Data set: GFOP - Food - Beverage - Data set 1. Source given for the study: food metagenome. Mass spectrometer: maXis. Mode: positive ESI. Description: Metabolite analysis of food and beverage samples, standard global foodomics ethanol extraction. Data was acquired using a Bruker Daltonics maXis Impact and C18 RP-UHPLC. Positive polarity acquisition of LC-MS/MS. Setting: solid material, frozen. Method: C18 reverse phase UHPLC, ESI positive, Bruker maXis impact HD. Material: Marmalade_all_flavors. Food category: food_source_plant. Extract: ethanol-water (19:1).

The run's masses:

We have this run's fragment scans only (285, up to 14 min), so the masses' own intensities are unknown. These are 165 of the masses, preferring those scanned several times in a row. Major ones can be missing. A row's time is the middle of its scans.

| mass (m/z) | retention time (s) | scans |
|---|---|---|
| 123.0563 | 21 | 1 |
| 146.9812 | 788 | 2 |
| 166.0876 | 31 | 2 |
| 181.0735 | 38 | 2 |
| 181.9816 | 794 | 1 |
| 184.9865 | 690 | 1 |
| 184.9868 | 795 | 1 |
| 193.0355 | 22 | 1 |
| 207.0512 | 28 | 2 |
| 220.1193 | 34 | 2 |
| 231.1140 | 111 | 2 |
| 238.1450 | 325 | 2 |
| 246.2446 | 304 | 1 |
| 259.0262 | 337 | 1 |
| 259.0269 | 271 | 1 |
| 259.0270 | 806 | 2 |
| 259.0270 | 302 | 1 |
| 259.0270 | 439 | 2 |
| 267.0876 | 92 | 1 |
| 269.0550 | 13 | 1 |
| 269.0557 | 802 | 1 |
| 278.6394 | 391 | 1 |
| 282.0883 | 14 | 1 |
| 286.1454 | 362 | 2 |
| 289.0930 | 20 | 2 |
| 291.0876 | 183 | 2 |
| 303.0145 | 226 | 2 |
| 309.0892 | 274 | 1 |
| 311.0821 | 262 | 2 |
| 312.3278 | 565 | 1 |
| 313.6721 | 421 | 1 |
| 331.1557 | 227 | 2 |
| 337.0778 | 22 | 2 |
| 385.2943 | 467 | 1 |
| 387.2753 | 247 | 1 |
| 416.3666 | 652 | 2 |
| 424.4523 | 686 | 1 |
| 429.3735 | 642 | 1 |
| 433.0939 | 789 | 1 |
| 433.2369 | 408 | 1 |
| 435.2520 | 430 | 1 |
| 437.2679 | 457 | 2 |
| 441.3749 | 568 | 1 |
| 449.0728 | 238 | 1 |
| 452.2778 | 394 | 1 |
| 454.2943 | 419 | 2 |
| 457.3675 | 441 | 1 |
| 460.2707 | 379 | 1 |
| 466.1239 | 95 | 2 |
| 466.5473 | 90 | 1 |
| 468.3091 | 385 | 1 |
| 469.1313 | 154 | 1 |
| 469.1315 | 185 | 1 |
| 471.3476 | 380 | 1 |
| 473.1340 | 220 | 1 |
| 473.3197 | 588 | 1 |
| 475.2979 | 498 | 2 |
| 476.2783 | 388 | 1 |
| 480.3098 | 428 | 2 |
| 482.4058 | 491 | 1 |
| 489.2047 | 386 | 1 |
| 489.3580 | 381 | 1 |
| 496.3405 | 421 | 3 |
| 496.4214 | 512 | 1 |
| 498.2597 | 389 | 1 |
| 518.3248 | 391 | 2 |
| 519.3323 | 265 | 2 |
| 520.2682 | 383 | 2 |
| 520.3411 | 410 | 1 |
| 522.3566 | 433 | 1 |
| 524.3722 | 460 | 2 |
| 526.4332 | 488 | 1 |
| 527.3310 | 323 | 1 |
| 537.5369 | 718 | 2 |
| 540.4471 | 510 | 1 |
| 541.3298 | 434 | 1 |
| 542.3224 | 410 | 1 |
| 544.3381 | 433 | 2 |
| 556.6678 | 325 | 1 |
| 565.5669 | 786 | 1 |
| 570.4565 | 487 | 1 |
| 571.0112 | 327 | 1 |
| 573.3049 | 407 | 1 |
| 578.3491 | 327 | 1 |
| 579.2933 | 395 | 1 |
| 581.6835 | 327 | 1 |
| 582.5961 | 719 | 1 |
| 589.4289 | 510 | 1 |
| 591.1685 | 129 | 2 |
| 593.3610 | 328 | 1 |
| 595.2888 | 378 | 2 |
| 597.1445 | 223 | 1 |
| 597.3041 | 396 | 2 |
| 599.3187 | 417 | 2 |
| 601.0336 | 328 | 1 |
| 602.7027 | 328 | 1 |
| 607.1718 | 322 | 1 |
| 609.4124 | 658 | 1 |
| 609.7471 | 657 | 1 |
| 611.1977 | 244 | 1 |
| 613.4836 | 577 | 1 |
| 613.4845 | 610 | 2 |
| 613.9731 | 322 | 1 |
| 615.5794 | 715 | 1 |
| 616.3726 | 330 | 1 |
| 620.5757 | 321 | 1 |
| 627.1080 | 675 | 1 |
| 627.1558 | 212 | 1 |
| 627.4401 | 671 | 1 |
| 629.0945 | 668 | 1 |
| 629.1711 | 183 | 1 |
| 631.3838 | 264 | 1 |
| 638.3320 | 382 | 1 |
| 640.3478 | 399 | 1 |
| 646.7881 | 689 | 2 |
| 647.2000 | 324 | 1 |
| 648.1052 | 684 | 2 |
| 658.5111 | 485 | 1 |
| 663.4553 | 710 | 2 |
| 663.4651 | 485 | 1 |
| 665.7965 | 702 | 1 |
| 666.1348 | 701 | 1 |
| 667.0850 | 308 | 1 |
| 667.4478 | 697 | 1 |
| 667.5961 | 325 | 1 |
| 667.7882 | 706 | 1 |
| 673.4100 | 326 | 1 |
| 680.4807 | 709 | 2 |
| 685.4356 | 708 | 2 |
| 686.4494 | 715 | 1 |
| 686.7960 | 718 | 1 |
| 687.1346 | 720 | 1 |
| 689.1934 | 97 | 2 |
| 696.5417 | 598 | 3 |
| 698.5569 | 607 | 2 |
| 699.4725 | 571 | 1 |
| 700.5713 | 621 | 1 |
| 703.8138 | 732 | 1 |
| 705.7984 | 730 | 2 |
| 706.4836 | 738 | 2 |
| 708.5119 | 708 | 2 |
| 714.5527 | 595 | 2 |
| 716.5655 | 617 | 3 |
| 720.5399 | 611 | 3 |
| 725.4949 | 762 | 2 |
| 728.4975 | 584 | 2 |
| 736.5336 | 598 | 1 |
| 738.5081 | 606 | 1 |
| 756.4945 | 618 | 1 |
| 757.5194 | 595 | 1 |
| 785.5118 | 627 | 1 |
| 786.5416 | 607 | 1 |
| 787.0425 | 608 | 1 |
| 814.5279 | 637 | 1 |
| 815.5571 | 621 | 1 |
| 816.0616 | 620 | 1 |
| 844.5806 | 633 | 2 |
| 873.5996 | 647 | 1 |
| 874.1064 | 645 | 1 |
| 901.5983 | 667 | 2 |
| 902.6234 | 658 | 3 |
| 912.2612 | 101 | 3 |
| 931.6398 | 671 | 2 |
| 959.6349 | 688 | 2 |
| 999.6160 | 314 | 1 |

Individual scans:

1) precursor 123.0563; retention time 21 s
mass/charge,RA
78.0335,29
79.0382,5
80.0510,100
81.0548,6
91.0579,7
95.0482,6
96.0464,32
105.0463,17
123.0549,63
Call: Likely Nicotinamide, NC(=O)c1cccnc1 (C6H6N2O, [M+H]+). Estimated probability 0.90. Likely class: Pyridines and derivatives.
Peak formulas, by exact mass: 78.0335 = C5H4N+ (CH3NO lost) | 80.0510 = C5H6N+ (HNCO lost) | 105.0463 = C6H5N2+ (H2O lost) | 123.0549 = C6H7N2O+ (precursor)
Possible structures for C6H6N2O [M+H]+ (probability): Nicotinamide, NC(=O)c1cccnc1, p=90% | something else, p=10%

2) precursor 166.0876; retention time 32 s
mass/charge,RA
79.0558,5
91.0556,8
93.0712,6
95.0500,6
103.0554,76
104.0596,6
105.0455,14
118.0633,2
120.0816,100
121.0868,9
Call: Level 2: Phenylalanine | C9H11NO2 | [M+H]+ | OC(=O)C(N)Cc1ccccc1 A positional isomer or stereoisomer could give the same spectrum. Belongs to Carboxylic acids and derivatives.
Peak formulas, by exact mass: 79.0558 = C6H7+ (*c1ccccc1) | 91.0556 = C7H7+ benzyl/tropylium | 93.0712 = C7H9+ (*Cc1ccccc1) | 95.0500 = C6H7O+ (C3H5NO lost) | 103.0554 = C8H7+ (CH5NO2 lost) | 120.0816 = C8H10N+ phenylalanine immonium

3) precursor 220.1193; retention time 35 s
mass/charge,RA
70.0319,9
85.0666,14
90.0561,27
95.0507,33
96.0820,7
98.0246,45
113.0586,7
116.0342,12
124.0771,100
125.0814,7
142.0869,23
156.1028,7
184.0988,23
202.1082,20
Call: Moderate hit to pantothenic acid, CC(C)(CO)C(O)C(=O)NCCC(=O)O; C9H17NO5 as [M+H]+. The formula is firmer than the structure. Class: Organooxygen compounds.
Peak formulas, by exact mass: 85.0666 = C5H9O+ | 90.0561 = C3H8NO2+ | 95.0507 = C6H7O+ | 98.0246 = C4H4NO2+ | 116.0342 = C4H6NO3+ | 124.0771 = C7H10NO+ | 142.0869 = C7H12NO2+ (C2H6O3 lost) | 184.0988 = C9H14NO3+ (2 H2O lost) | 202.1082 = C9H16NO4+ (H2O lost)

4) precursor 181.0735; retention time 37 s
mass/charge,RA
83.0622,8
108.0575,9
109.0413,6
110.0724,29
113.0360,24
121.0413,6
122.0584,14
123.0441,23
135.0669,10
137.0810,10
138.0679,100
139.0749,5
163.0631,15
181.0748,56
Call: Putatively Theobromine (C7H8N4O2, [M+H]+): c12ncn(C)c1c(=O)[nH]c(=O)n2C. Belongs to Organoheterocyclic compounds / Imidazopyrimidines.
Peak formulas, by exact mass: 83.0622 = C4H7N2+ (C3H2N2O2 lost) | 109.0413 = C5H5N2O+ (C2H4N2O lost) | 110.0724 = C5H8N3+ (C2HNO2 lost) | 113.0360 = C4H5N2O2+ (C3H4N2 lost) | 122.0584 = C5H6N4+• | 135.0669 = C6H7N4+ (CH2O2 lost) | 138.0679 = C6H8N3O+ (HNCO lost) | 163.0631 = C7H7N4O+ (H2O lost) | 181.0748 = C7H9N4O2+ (precursor)

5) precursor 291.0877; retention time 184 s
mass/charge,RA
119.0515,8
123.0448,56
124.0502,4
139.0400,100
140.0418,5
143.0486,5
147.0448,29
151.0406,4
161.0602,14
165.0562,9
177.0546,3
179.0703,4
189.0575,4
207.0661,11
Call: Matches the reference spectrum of epicatechin. Formula C15H14O6, ion [M+H]+, structure Oc1cc(O)c2c(c1)OC(c1ccc(O)c(O)c1)C(O)C2. Alternative with the same formula: 3`,4,4`,5,7-Pentahydroxyflavan (Oc1cc(O)c2c(c1)OC(c1ccc(O)c(O)c1)CC2O). (Flavonoids).
Peak formulas, by exact mass: 123.0448 = C7H7O2+ | 139.0400 = C7H7O3+ | 147.0448 = C9H7O2+ | 151.0406 = C8H7O3+ | 161.0602 = C10H9O2+ | 165.0562 = C9H9O3+ | 177.0546 = C10H9O3+ | 179.0703 = C10H11O3+ | 189.0575 = C11H9O3+ | 207.0661 = C11H11O4+ (C4H4O2 lost)

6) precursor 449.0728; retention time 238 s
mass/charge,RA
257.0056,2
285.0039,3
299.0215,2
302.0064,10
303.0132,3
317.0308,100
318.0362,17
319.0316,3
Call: [M+H]+ of C20H16O12; a weak lead is COc1c(O)cc2c(=O)oc3c(O)c(OC4OCC(O)C(O)C4O)cc4c(=O)oc1c2c34 or something close to it. Estimated probability 0.52. Likely class: Tannins.
Peak formulas, by exact mass: 317.0308 = C15H9O8+
Possible structures for C20H16O12 [M+H]+ (probability): COc1c(O)cc2c(=O)oc3c(O)c(OC4OCC(O)C(O)C4O)cc4c(=O)oc1c2c34, p=25% | something else, p=75%

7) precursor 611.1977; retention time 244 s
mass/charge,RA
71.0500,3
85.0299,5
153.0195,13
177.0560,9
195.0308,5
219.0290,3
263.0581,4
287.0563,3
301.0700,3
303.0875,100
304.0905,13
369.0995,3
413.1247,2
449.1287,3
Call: [M+H]+ of C28H34O15; a weak lead is Hesperidin, COc1ccc(C2CC(=O)c3c(O)cc(OC4OC(COC5OC(C)C(O)C(O)C5O)C(O)C(O)C4O)cc3O2)cc1O or something close to it. Estimated probability 0.52. Likely class: Flavonoids.
Peak formulas, by exact mass: 85.0299 = C4H5O2+ | 153.0195 = C7H5O4+ | 177.0560 = C10H9O3+ | 195.0308 = C9H7O5+ | 303.0875 = C16H15O6+

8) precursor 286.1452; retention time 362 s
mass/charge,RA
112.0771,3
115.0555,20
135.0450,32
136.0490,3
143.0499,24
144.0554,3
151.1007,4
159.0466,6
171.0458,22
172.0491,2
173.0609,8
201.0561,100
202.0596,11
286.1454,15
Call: C17H19NO3, seen as [M+H]+. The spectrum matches Piperine, O=C(C=CC=Cc1ccc2c(c1)OCO2)N1CCCCC1 (MSI level 2). Stereochemistry is not determined. Compound class: Alkaloids and derivatives.
Peak formulas, by exact mass: 112.0771 = C6H10NO+ (*C(=O)N1CCCCC1) | 115.0555 = C9H7+ | 135.0450 = C8H7O2+ | 143.0499 = C10H7O+ | 171.0458 = C11H7O2+ | 173.0609 = C11H9O2+ (*C=CC=Cc1ccc2c(c1)OCO2) | 201.0561 = C12H9O3+ (*C(=O)C=CC=Cc1ccc2c(c1)OCO2) | 286.1454 = C17H20NO3+ (precursor)

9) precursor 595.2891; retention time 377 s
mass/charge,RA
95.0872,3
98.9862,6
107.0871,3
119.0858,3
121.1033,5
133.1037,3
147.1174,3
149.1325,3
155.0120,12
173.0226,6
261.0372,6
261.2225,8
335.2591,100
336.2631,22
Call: Probably LPI 18:3, C27H47O12P, as [M+H]+. Estimated probability 0.78.
Peak formulas, by exact mass: 121.1033 = C9H13+ | 155.0120 = C3H8O5P+ | 173.0226 = C3H10O6P+ | 261.2225 = C18H29O+ | 335.2591 = C21H35O3+

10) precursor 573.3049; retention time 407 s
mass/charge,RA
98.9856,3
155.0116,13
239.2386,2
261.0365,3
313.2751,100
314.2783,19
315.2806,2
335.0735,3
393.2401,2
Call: Probably LPI 16:0, C25H49O12P, as [M+H]+. Estimated probability 0.90.
Peak formulas, by exact mass: 155.0116 = C3H8O5P+ | 313.2751 = C19H37O3+

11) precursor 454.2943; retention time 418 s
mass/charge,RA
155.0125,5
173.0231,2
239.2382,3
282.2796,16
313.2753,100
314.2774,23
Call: lysophosphatidylethanolamine; LPE 16:0; C21H44NO7P; [M+H]+.
Peak formulas, by exact mass: 155.0125 = C3H8O5P+ | 282.2796 = C18H36NO+ | 313.2753 = C19H37O3+

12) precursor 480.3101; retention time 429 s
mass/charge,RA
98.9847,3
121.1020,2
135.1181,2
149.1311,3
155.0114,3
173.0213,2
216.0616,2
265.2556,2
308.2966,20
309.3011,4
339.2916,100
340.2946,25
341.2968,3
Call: Level 3: LPE 18:1 | C23H46NO7P | [M+H]+.
Peak formulas, by exact mass: 308.2966 = C20H38NO+ | 339.2916 = C21H39O3+

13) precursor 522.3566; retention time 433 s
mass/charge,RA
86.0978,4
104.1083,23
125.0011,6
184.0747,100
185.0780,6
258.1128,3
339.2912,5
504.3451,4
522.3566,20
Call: Fragments are those of a lysophosphatidylcholine. Mass fits LPC 18:1, C26H52NO7P, as [M+H]+. The chain is known only by its carbons and double bonds.
Peak formulas, by exact mass: 86.0978 = C5H12N+ | 104.1083 = C5H14NO+ | 125.0011 = C2H6O4P+ | 184.0747 = C5H15NO4P+ | 339.2912 = C21H39O3+ | 504.3451 = C26H51NO6P+ (H2O lost) | 522.3566 = C26H53NO7P+ (precursor)

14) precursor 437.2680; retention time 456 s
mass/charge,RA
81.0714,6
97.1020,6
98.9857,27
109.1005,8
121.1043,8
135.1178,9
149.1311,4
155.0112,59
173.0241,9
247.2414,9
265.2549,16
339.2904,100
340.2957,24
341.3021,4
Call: LPA 18:1, C21H41O7P, [M+H]+ (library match). The chain is known only by its carbons and double bonds. Belongs to lysophosphatidic acid.
Peak formulas, by exact mass: 81.0714 = C6H9+ | 97.1020 = C7H13+ | 98.9857 = H4O4P+ | 135.1178 = C10H15+ | 155.0112 = C3H8O5P+ | 265.2549 = C18H33O+ | 339.2904 = C21H39O3+ (H3PO4 lost)

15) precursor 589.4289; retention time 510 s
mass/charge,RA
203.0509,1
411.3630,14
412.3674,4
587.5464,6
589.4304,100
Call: [M+Na]+ of C30H62O9; a weak lead is CCCCCCCCCCCCCCOCCOCCOCCOCCOCCOCCOCCOCCO or something close to it. This ion alone may not settle the call. Estimated probability 0.51.

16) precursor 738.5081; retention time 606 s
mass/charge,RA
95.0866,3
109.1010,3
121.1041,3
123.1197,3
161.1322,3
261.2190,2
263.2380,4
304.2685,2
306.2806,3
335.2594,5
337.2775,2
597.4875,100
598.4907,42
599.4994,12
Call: phosphatidylethanolamine; PE 36:5; C41H72NO8P; [M+H]+.
Peak formulas, by exact mass: 263.2380 = C18H31O+ | 335.2594 = C21H35O3+

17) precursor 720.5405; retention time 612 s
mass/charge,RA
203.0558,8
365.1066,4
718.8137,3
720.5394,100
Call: Probably HexCer 34:2;O2, C40H75NO8, as [M+Na]+. Estimated probability 0.78.
Peak formulas, by exact mass: 203.0558 = C8H11O6+ | 720.5394 = C40H75NNaO8+ (precursor)

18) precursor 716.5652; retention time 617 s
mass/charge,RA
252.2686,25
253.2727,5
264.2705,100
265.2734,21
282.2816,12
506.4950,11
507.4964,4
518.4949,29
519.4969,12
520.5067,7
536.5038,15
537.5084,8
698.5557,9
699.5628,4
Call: [M+H]+ of C40H77NO9. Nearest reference: HexCer 34:1;O3; the fit is partial. Belongs to hexosylceramide.
Peak formulas, by exact mass: 252.2686 = C17H34N+ | 264.2705 = C18H34N+ | 282.2816 = C18H36NO+ | 506.4950 = C33H64NO2+ | 536.5038 = C34H66NO3+

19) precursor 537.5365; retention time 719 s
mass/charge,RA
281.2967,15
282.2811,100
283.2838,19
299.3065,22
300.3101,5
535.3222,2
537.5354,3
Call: [M+H]+ of C34H68N2O2; a weak lead is N-[2-(hexadecanoylamino)ethyl]hexadecanamide, CCCCCCCCCCCCCCCC(=O)NCCNC(=O)CCCCCCCCCCCCCCC or something close to it. Estimated probability 0.68. Likely class: Fatty Acyls.
Peak formulas, by exact mass: 281.2967 = C18H37N2+ | 282.2811 = C18H36NO+ | 299.3065 = C18H39N2O+ | 537.5354 = C34H69N2O2+ (precursor)

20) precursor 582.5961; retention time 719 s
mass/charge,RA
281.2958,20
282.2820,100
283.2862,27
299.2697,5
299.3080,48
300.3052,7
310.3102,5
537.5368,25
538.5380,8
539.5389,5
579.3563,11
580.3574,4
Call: [M+NH4]+ of C36H72N2O2; probably N-[2-(hexadecanoylamino)ethyl]octadecanamide, CCCCCCCCCCCCCCCCCC(=O)NCCNC(=O)CCCCCCCCCCCCCCC or a near isomer. Estimated probability 0.71.
Peak formulas, by exact mass: 281.2958 = C18H37N2+ | 282.2820 = C18H36NO+ | 299.2697 = C17H35N2O2+ | 299.3080 = C18H39N2O+ | 310.3102 = C20H40NO+ | 537.5368 = C34H69N2O2+ (C2H7N lost)

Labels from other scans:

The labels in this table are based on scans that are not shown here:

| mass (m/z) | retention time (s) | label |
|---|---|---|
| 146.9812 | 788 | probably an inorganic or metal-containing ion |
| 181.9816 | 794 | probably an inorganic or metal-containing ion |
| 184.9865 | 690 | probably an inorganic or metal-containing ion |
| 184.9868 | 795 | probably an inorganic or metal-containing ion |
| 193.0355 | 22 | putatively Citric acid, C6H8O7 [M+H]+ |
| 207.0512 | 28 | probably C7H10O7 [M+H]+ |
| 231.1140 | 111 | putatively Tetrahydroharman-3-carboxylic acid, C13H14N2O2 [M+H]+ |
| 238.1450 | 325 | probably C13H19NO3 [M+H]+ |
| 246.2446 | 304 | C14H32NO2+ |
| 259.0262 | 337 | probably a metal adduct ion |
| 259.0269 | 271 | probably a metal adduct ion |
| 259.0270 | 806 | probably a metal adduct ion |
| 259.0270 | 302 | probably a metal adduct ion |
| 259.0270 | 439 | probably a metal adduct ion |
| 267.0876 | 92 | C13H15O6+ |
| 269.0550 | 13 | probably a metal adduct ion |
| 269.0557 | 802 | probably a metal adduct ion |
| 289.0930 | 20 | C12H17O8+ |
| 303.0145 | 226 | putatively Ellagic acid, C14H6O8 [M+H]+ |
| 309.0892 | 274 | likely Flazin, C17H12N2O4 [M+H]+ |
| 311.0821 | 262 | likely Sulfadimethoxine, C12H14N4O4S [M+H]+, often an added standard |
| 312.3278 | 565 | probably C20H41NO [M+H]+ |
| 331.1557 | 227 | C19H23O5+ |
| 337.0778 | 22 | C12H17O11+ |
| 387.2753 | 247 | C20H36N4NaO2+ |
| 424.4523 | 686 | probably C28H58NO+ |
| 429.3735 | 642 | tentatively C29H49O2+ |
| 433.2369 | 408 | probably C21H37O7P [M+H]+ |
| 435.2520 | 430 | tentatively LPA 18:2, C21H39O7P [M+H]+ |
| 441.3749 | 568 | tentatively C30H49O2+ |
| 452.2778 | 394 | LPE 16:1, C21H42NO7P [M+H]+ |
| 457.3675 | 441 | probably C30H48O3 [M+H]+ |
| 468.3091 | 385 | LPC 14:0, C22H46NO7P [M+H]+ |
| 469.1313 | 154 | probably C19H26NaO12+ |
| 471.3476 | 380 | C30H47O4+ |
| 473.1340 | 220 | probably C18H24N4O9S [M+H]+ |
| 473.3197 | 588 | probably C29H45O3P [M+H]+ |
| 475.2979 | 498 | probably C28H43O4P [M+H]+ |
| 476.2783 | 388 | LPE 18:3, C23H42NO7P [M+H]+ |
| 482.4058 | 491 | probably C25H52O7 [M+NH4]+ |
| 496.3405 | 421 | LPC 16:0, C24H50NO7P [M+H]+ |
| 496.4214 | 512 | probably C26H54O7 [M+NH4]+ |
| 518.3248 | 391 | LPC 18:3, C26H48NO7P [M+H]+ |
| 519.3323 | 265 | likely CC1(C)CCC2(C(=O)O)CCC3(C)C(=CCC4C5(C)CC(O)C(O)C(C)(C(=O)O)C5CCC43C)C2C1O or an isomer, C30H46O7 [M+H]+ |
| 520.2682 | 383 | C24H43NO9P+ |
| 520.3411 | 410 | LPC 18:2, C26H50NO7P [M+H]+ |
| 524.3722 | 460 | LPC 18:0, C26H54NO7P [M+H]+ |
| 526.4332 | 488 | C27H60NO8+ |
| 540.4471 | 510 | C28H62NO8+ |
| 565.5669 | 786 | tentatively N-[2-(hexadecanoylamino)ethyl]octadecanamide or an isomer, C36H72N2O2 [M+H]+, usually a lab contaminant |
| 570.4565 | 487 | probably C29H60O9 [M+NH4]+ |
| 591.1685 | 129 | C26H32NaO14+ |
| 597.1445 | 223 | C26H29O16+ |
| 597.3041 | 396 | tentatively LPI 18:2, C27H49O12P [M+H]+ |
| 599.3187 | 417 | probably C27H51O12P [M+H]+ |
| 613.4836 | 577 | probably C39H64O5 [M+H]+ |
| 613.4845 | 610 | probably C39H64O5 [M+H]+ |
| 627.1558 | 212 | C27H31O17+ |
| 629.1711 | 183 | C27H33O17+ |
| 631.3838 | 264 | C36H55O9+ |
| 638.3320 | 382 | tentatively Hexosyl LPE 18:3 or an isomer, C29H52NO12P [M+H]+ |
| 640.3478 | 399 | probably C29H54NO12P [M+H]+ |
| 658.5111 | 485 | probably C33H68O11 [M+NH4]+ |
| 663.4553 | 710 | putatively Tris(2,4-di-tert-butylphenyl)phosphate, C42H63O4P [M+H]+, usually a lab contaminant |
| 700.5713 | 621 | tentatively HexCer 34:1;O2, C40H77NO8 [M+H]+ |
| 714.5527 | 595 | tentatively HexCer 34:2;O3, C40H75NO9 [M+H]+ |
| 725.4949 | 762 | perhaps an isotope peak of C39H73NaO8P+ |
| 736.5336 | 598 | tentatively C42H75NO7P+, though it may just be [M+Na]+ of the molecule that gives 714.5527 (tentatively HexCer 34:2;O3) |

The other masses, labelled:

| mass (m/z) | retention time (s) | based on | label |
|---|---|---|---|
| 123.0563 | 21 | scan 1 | likely Nicotinamide, C6H6N2O [M+H]+ |
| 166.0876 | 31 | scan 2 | putatively Phenylalanine, C9H11NO2 [M+H]+ |
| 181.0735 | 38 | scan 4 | putatively Theobromine, C7H8N4O2 [M+H]+ |
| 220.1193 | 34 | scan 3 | tentatively pantothenic acid or an isomer, C9H17NO5 [M+H]+ |
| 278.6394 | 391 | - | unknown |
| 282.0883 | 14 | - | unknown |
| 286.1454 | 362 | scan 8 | putatively Piperine, C17H19NO3 [M+H]+ |
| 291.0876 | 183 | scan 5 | putatively epicatechin or an isomer, C15H14O6 [M+H]+ |
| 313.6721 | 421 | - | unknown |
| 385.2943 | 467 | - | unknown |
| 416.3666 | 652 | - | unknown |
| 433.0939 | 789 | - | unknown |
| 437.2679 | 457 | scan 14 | putatively LPA 18:1, C21H41O7P [M+H]+ |
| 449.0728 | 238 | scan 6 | tentatively COc1c(O)cc2c(=O)oc3c(O)c(OC4OCC(O)C(O)C4O)cc4c(=O)oc1c2c34 or an isomer, C20H16O12 [M+H]+ |
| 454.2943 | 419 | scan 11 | LPE 16:0, C21H44NO7P [M+H]+ |
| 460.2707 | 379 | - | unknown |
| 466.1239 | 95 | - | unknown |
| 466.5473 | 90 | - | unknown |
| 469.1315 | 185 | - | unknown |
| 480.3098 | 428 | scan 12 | LPE 18:1, C23H46NO7P [M+H]+ |
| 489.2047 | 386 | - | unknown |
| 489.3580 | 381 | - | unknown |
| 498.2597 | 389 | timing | probably [M+Na]+ of the molecule that gives 476.2783 (LPE 18:3) |
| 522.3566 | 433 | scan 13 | LPC 18:1, C26H52NO7P [M+H]+ |
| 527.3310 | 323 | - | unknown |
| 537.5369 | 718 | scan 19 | tentatively N-[2-(hexadecanoylamino)ethyl]hexadecanamide or an isomer, C34H68N2O2 [M+H]+, usually a lab contaminant |
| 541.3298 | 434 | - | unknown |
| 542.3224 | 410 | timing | probably [M+Na]+ of the molecule that gives 520.3411 (LPC 18:2) |
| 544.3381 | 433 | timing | probably [M+Na]+ of the molecule that gives 522.3566 (LPC 18:1) |
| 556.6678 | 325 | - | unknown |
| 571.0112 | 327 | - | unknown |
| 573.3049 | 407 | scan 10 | likely LPI 16:0, C25H49O12P [M+H]+ |
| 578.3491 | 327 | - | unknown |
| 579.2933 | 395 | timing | probably [M+H-H2O]+ of the molecule that gives 597.3041 (tentatively LPI 18:2) |
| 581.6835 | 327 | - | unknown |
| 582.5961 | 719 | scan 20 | likely N-[2-(hexadecanoylamino)ethyl]octadecanamide or an isomer, C36H72N2O2 [M+NH4]+, usually a lab contaminant |
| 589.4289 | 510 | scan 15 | tentatively CCCCCCCCCCCCCCOCCOCCOCCOCCOCCOCCOCCOCCO or an isomer, C30H62O9 [M+Na]+, usually a lab contaminant |
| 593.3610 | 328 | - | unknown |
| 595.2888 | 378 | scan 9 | likely LPI 18:3, C27H47O12P [M+H]+ |
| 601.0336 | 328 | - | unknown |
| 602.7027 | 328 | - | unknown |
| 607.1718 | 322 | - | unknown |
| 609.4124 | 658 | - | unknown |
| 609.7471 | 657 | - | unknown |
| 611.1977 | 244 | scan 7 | tentatively Hesperidin or an isomer, C28H34O15 [M+H]+ |
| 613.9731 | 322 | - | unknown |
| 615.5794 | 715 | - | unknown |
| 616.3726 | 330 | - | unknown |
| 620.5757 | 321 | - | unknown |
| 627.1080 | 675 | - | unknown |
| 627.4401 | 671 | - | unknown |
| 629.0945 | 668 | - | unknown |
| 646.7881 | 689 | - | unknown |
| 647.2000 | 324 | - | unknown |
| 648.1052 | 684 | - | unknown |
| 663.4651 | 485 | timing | probably [M+Na]+ of the molecule that gives 658.5111 (C33H68O11) |
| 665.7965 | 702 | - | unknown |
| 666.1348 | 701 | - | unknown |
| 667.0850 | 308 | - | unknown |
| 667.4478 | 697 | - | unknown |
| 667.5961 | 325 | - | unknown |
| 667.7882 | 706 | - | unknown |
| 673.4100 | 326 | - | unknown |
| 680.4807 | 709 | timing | probably [M+NH4]+ of the molecule that gives 663.4553 (putatively Tris(2,4-di-tert-butylphenyl)phosphate), usually a lab contaminant |
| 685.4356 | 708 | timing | probably [M+Na]+ of the molecule that gives 663.4553 (putatively Tris(2,4-di-tert-butylphenyl)phosphate), usually a lab contaminant |
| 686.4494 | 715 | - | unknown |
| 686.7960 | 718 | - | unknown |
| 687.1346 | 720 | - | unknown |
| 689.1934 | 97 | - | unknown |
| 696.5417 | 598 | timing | probably [M+H-H2O]+ of the molecule that gives 714.5527 (tentatively HexCer 34:2;O3) |
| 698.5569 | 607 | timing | probably [M+H]+ of the molecule that gives 720.5399 (likely HexCer 34:2;O2) |
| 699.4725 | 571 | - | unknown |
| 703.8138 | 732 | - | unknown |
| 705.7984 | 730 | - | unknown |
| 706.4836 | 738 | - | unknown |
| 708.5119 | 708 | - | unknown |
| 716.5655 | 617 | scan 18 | tentatively HexCer 34:1;O3 or an isomer, C40H77NO9 [M+H]+ |
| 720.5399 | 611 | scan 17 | likely HexCer 34:2;O2, C40H75NO8 [M+Na]+ |
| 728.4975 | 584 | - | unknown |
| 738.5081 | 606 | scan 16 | PE 36:5, C41H72NO8P [M+H]+ |
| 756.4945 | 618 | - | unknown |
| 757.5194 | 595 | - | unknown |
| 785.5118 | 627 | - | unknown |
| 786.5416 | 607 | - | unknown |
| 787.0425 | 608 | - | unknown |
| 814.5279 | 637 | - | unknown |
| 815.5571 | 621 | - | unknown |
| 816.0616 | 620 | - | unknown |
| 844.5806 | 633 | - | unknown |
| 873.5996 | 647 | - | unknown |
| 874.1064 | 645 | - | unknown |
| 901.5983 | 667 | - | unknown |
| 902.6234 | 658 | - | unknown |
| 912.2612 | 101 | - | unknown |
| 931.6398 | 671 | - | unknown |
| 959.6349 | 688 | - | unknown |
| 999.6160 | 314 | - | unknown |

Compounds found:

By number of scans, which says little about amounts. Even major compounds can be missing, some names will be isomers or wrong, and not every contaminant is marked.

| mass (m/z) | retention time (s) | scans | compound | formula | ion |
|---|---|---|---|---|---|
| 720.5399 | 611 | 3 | likely HexCer 34:2;O2 | C40H75NO8 | [M+Na]+ |
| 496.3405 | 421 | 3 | LPC 16:0 | C24H50NO7P | [M+H]+ |
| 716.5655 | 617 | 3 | tentatively HexCer 34:1;O3 or an isomer | C40H77NO9 | [M+H]+ |
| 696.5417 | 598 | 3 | tentatively HexCer 34:2;O3 | C40H75NO9 | probably [M+H-H2O]+ |
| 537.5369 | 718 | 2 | tentatively N-[2-(hexadecanoylamino)ethyl]hexadecanamide or an isomer, usually a lab contaminant | C34H68N2O2 | [M+H]+ |
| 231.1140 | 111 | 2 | putatively Tetrahydroharman-3-carboxylic acid | C13H14N2O2 | [M+H]+ |
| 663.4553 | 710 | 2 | putatively Tris(2,4-di-tert-butylphenyl)phosphate, usually a lab contaminant | C42H63O4P | [M+H]+ |
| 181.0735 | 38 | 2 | putatively Theobromine | C7H8N4O2 | [M+H]+ |
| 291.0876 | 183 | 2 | putatively epicatechin or an isomer | C15H14O6 | [M+H]+ |
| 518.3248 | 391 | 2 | LPC 18:3 | C26H48NO7P | [M+H]+ |
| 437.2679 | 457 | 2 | putatively LPA 18:1 | C21H41O7P | [M+H]+ |
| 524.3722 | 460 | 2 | LPC 18:0 | C26H54NO7P | [M+H]+ |
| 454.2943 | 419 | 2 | LPE 16:0 | C21H44NO7P | [M+H]+ |
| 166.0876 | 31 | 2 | putatively Phenylalanine | C9H11NO2 | [M+H]+ |
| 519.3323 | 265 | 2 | likely CC1(C)CCC2(C(=O)O)CCC3(C)C(=CCC4C5(C)CC(O)C(O)C(C)(C(=O)O)C5CCC43C)C2C1O or an isomer | C30H46O7 | [M+H]+ |
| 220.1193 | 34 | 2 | tentatively pantothenic acid or an isomer | C9H17NO5 | [M+H]+ |
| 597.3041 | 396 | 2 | tentatively LPI 18:2 | C27H49O12P | [M+H]+ |
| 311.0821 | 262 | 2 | likely Sulfadimethoxine, often an added standard | C12H14N4O4S | [M+H]+ |
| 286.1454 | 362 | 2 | putatively Piperine | C17H19NO3 | [M+H]+ |
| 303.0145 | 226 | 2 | putatively Ellagic acid | C14H6O8 | [M+H]+ |
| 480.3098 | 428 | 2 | LPE 18:1 | C23H46NO7P | [M+H]+ |
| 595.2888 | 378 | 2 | likely LPI 18:3 | C27H47O12P | [M+H]+ |
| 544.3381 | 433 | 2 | LPC 18:1 | C26H52NO7P | probably [M+Na]+ |
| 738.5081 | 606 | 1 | PE 36:5 | C41H72NO8P | [M+H]+ |
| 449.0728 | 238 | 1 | tentatively COc1c(O)cc2c(=O)oc3c(O)c(OC4OCC(O)C(O)C4O)cc4c(=O)oc1c2c34 or an isomer | C20H16O12 | [M+H]+ |
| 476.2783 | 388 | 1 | LPE 18:3 | C23H42NO7P | [M+H]+ |
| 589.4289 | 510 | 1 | tentatively CCCCCCCCCCCCCCOCCOCCOCCOCCOCCOCCOCCOCCO or an isomer, usually a lab contaminant | C30H62O9 | [M+Na]+ |
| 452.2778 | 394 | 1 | LPE 16:1 | C21H42NO7P | [M+H]+ |
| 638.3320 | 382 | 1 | tentatively Hexosyl LPE 18:3 or an isomer | C29H52NO12P | [M+H]+ |
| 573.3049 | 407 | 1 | likely LPI 16:0 | C25H49O12P | [M+H]+ |
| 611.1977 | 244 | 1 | tentatively Hesperidin or an isomer | C28H34O15 | [M+H]+ |
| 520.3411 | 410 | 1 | LPC 18:2 | C26H50NO7P | [M+H]+ |
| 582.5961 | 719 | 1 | likely N-[2-(hexadecanoylamino)ethyl]octadecanamide or an isomer, usually a lab contaminant | C36H72N2O2 | [M+NH4]+ |
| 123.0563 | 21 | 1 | likely Nicotinamide | C6H6N2O | [M+H]+ |
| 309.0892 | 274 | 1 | likely Flazin | C17H12N2O4 | [M+H]+ |
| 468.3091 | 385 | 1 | LPC 14:0 | C22H46NO7P | [M+H]+ |
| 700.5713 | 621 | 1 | tentatively HexCer 34:1;O2 | C40H77NO8 | [M+H]+ |
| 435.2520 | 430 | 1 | tentatively LPA 18:2 | C21H39O7P | [M+H]+ |
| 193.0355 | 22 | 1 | putatively Citric acid | C6H8O7 | [M+H]+ |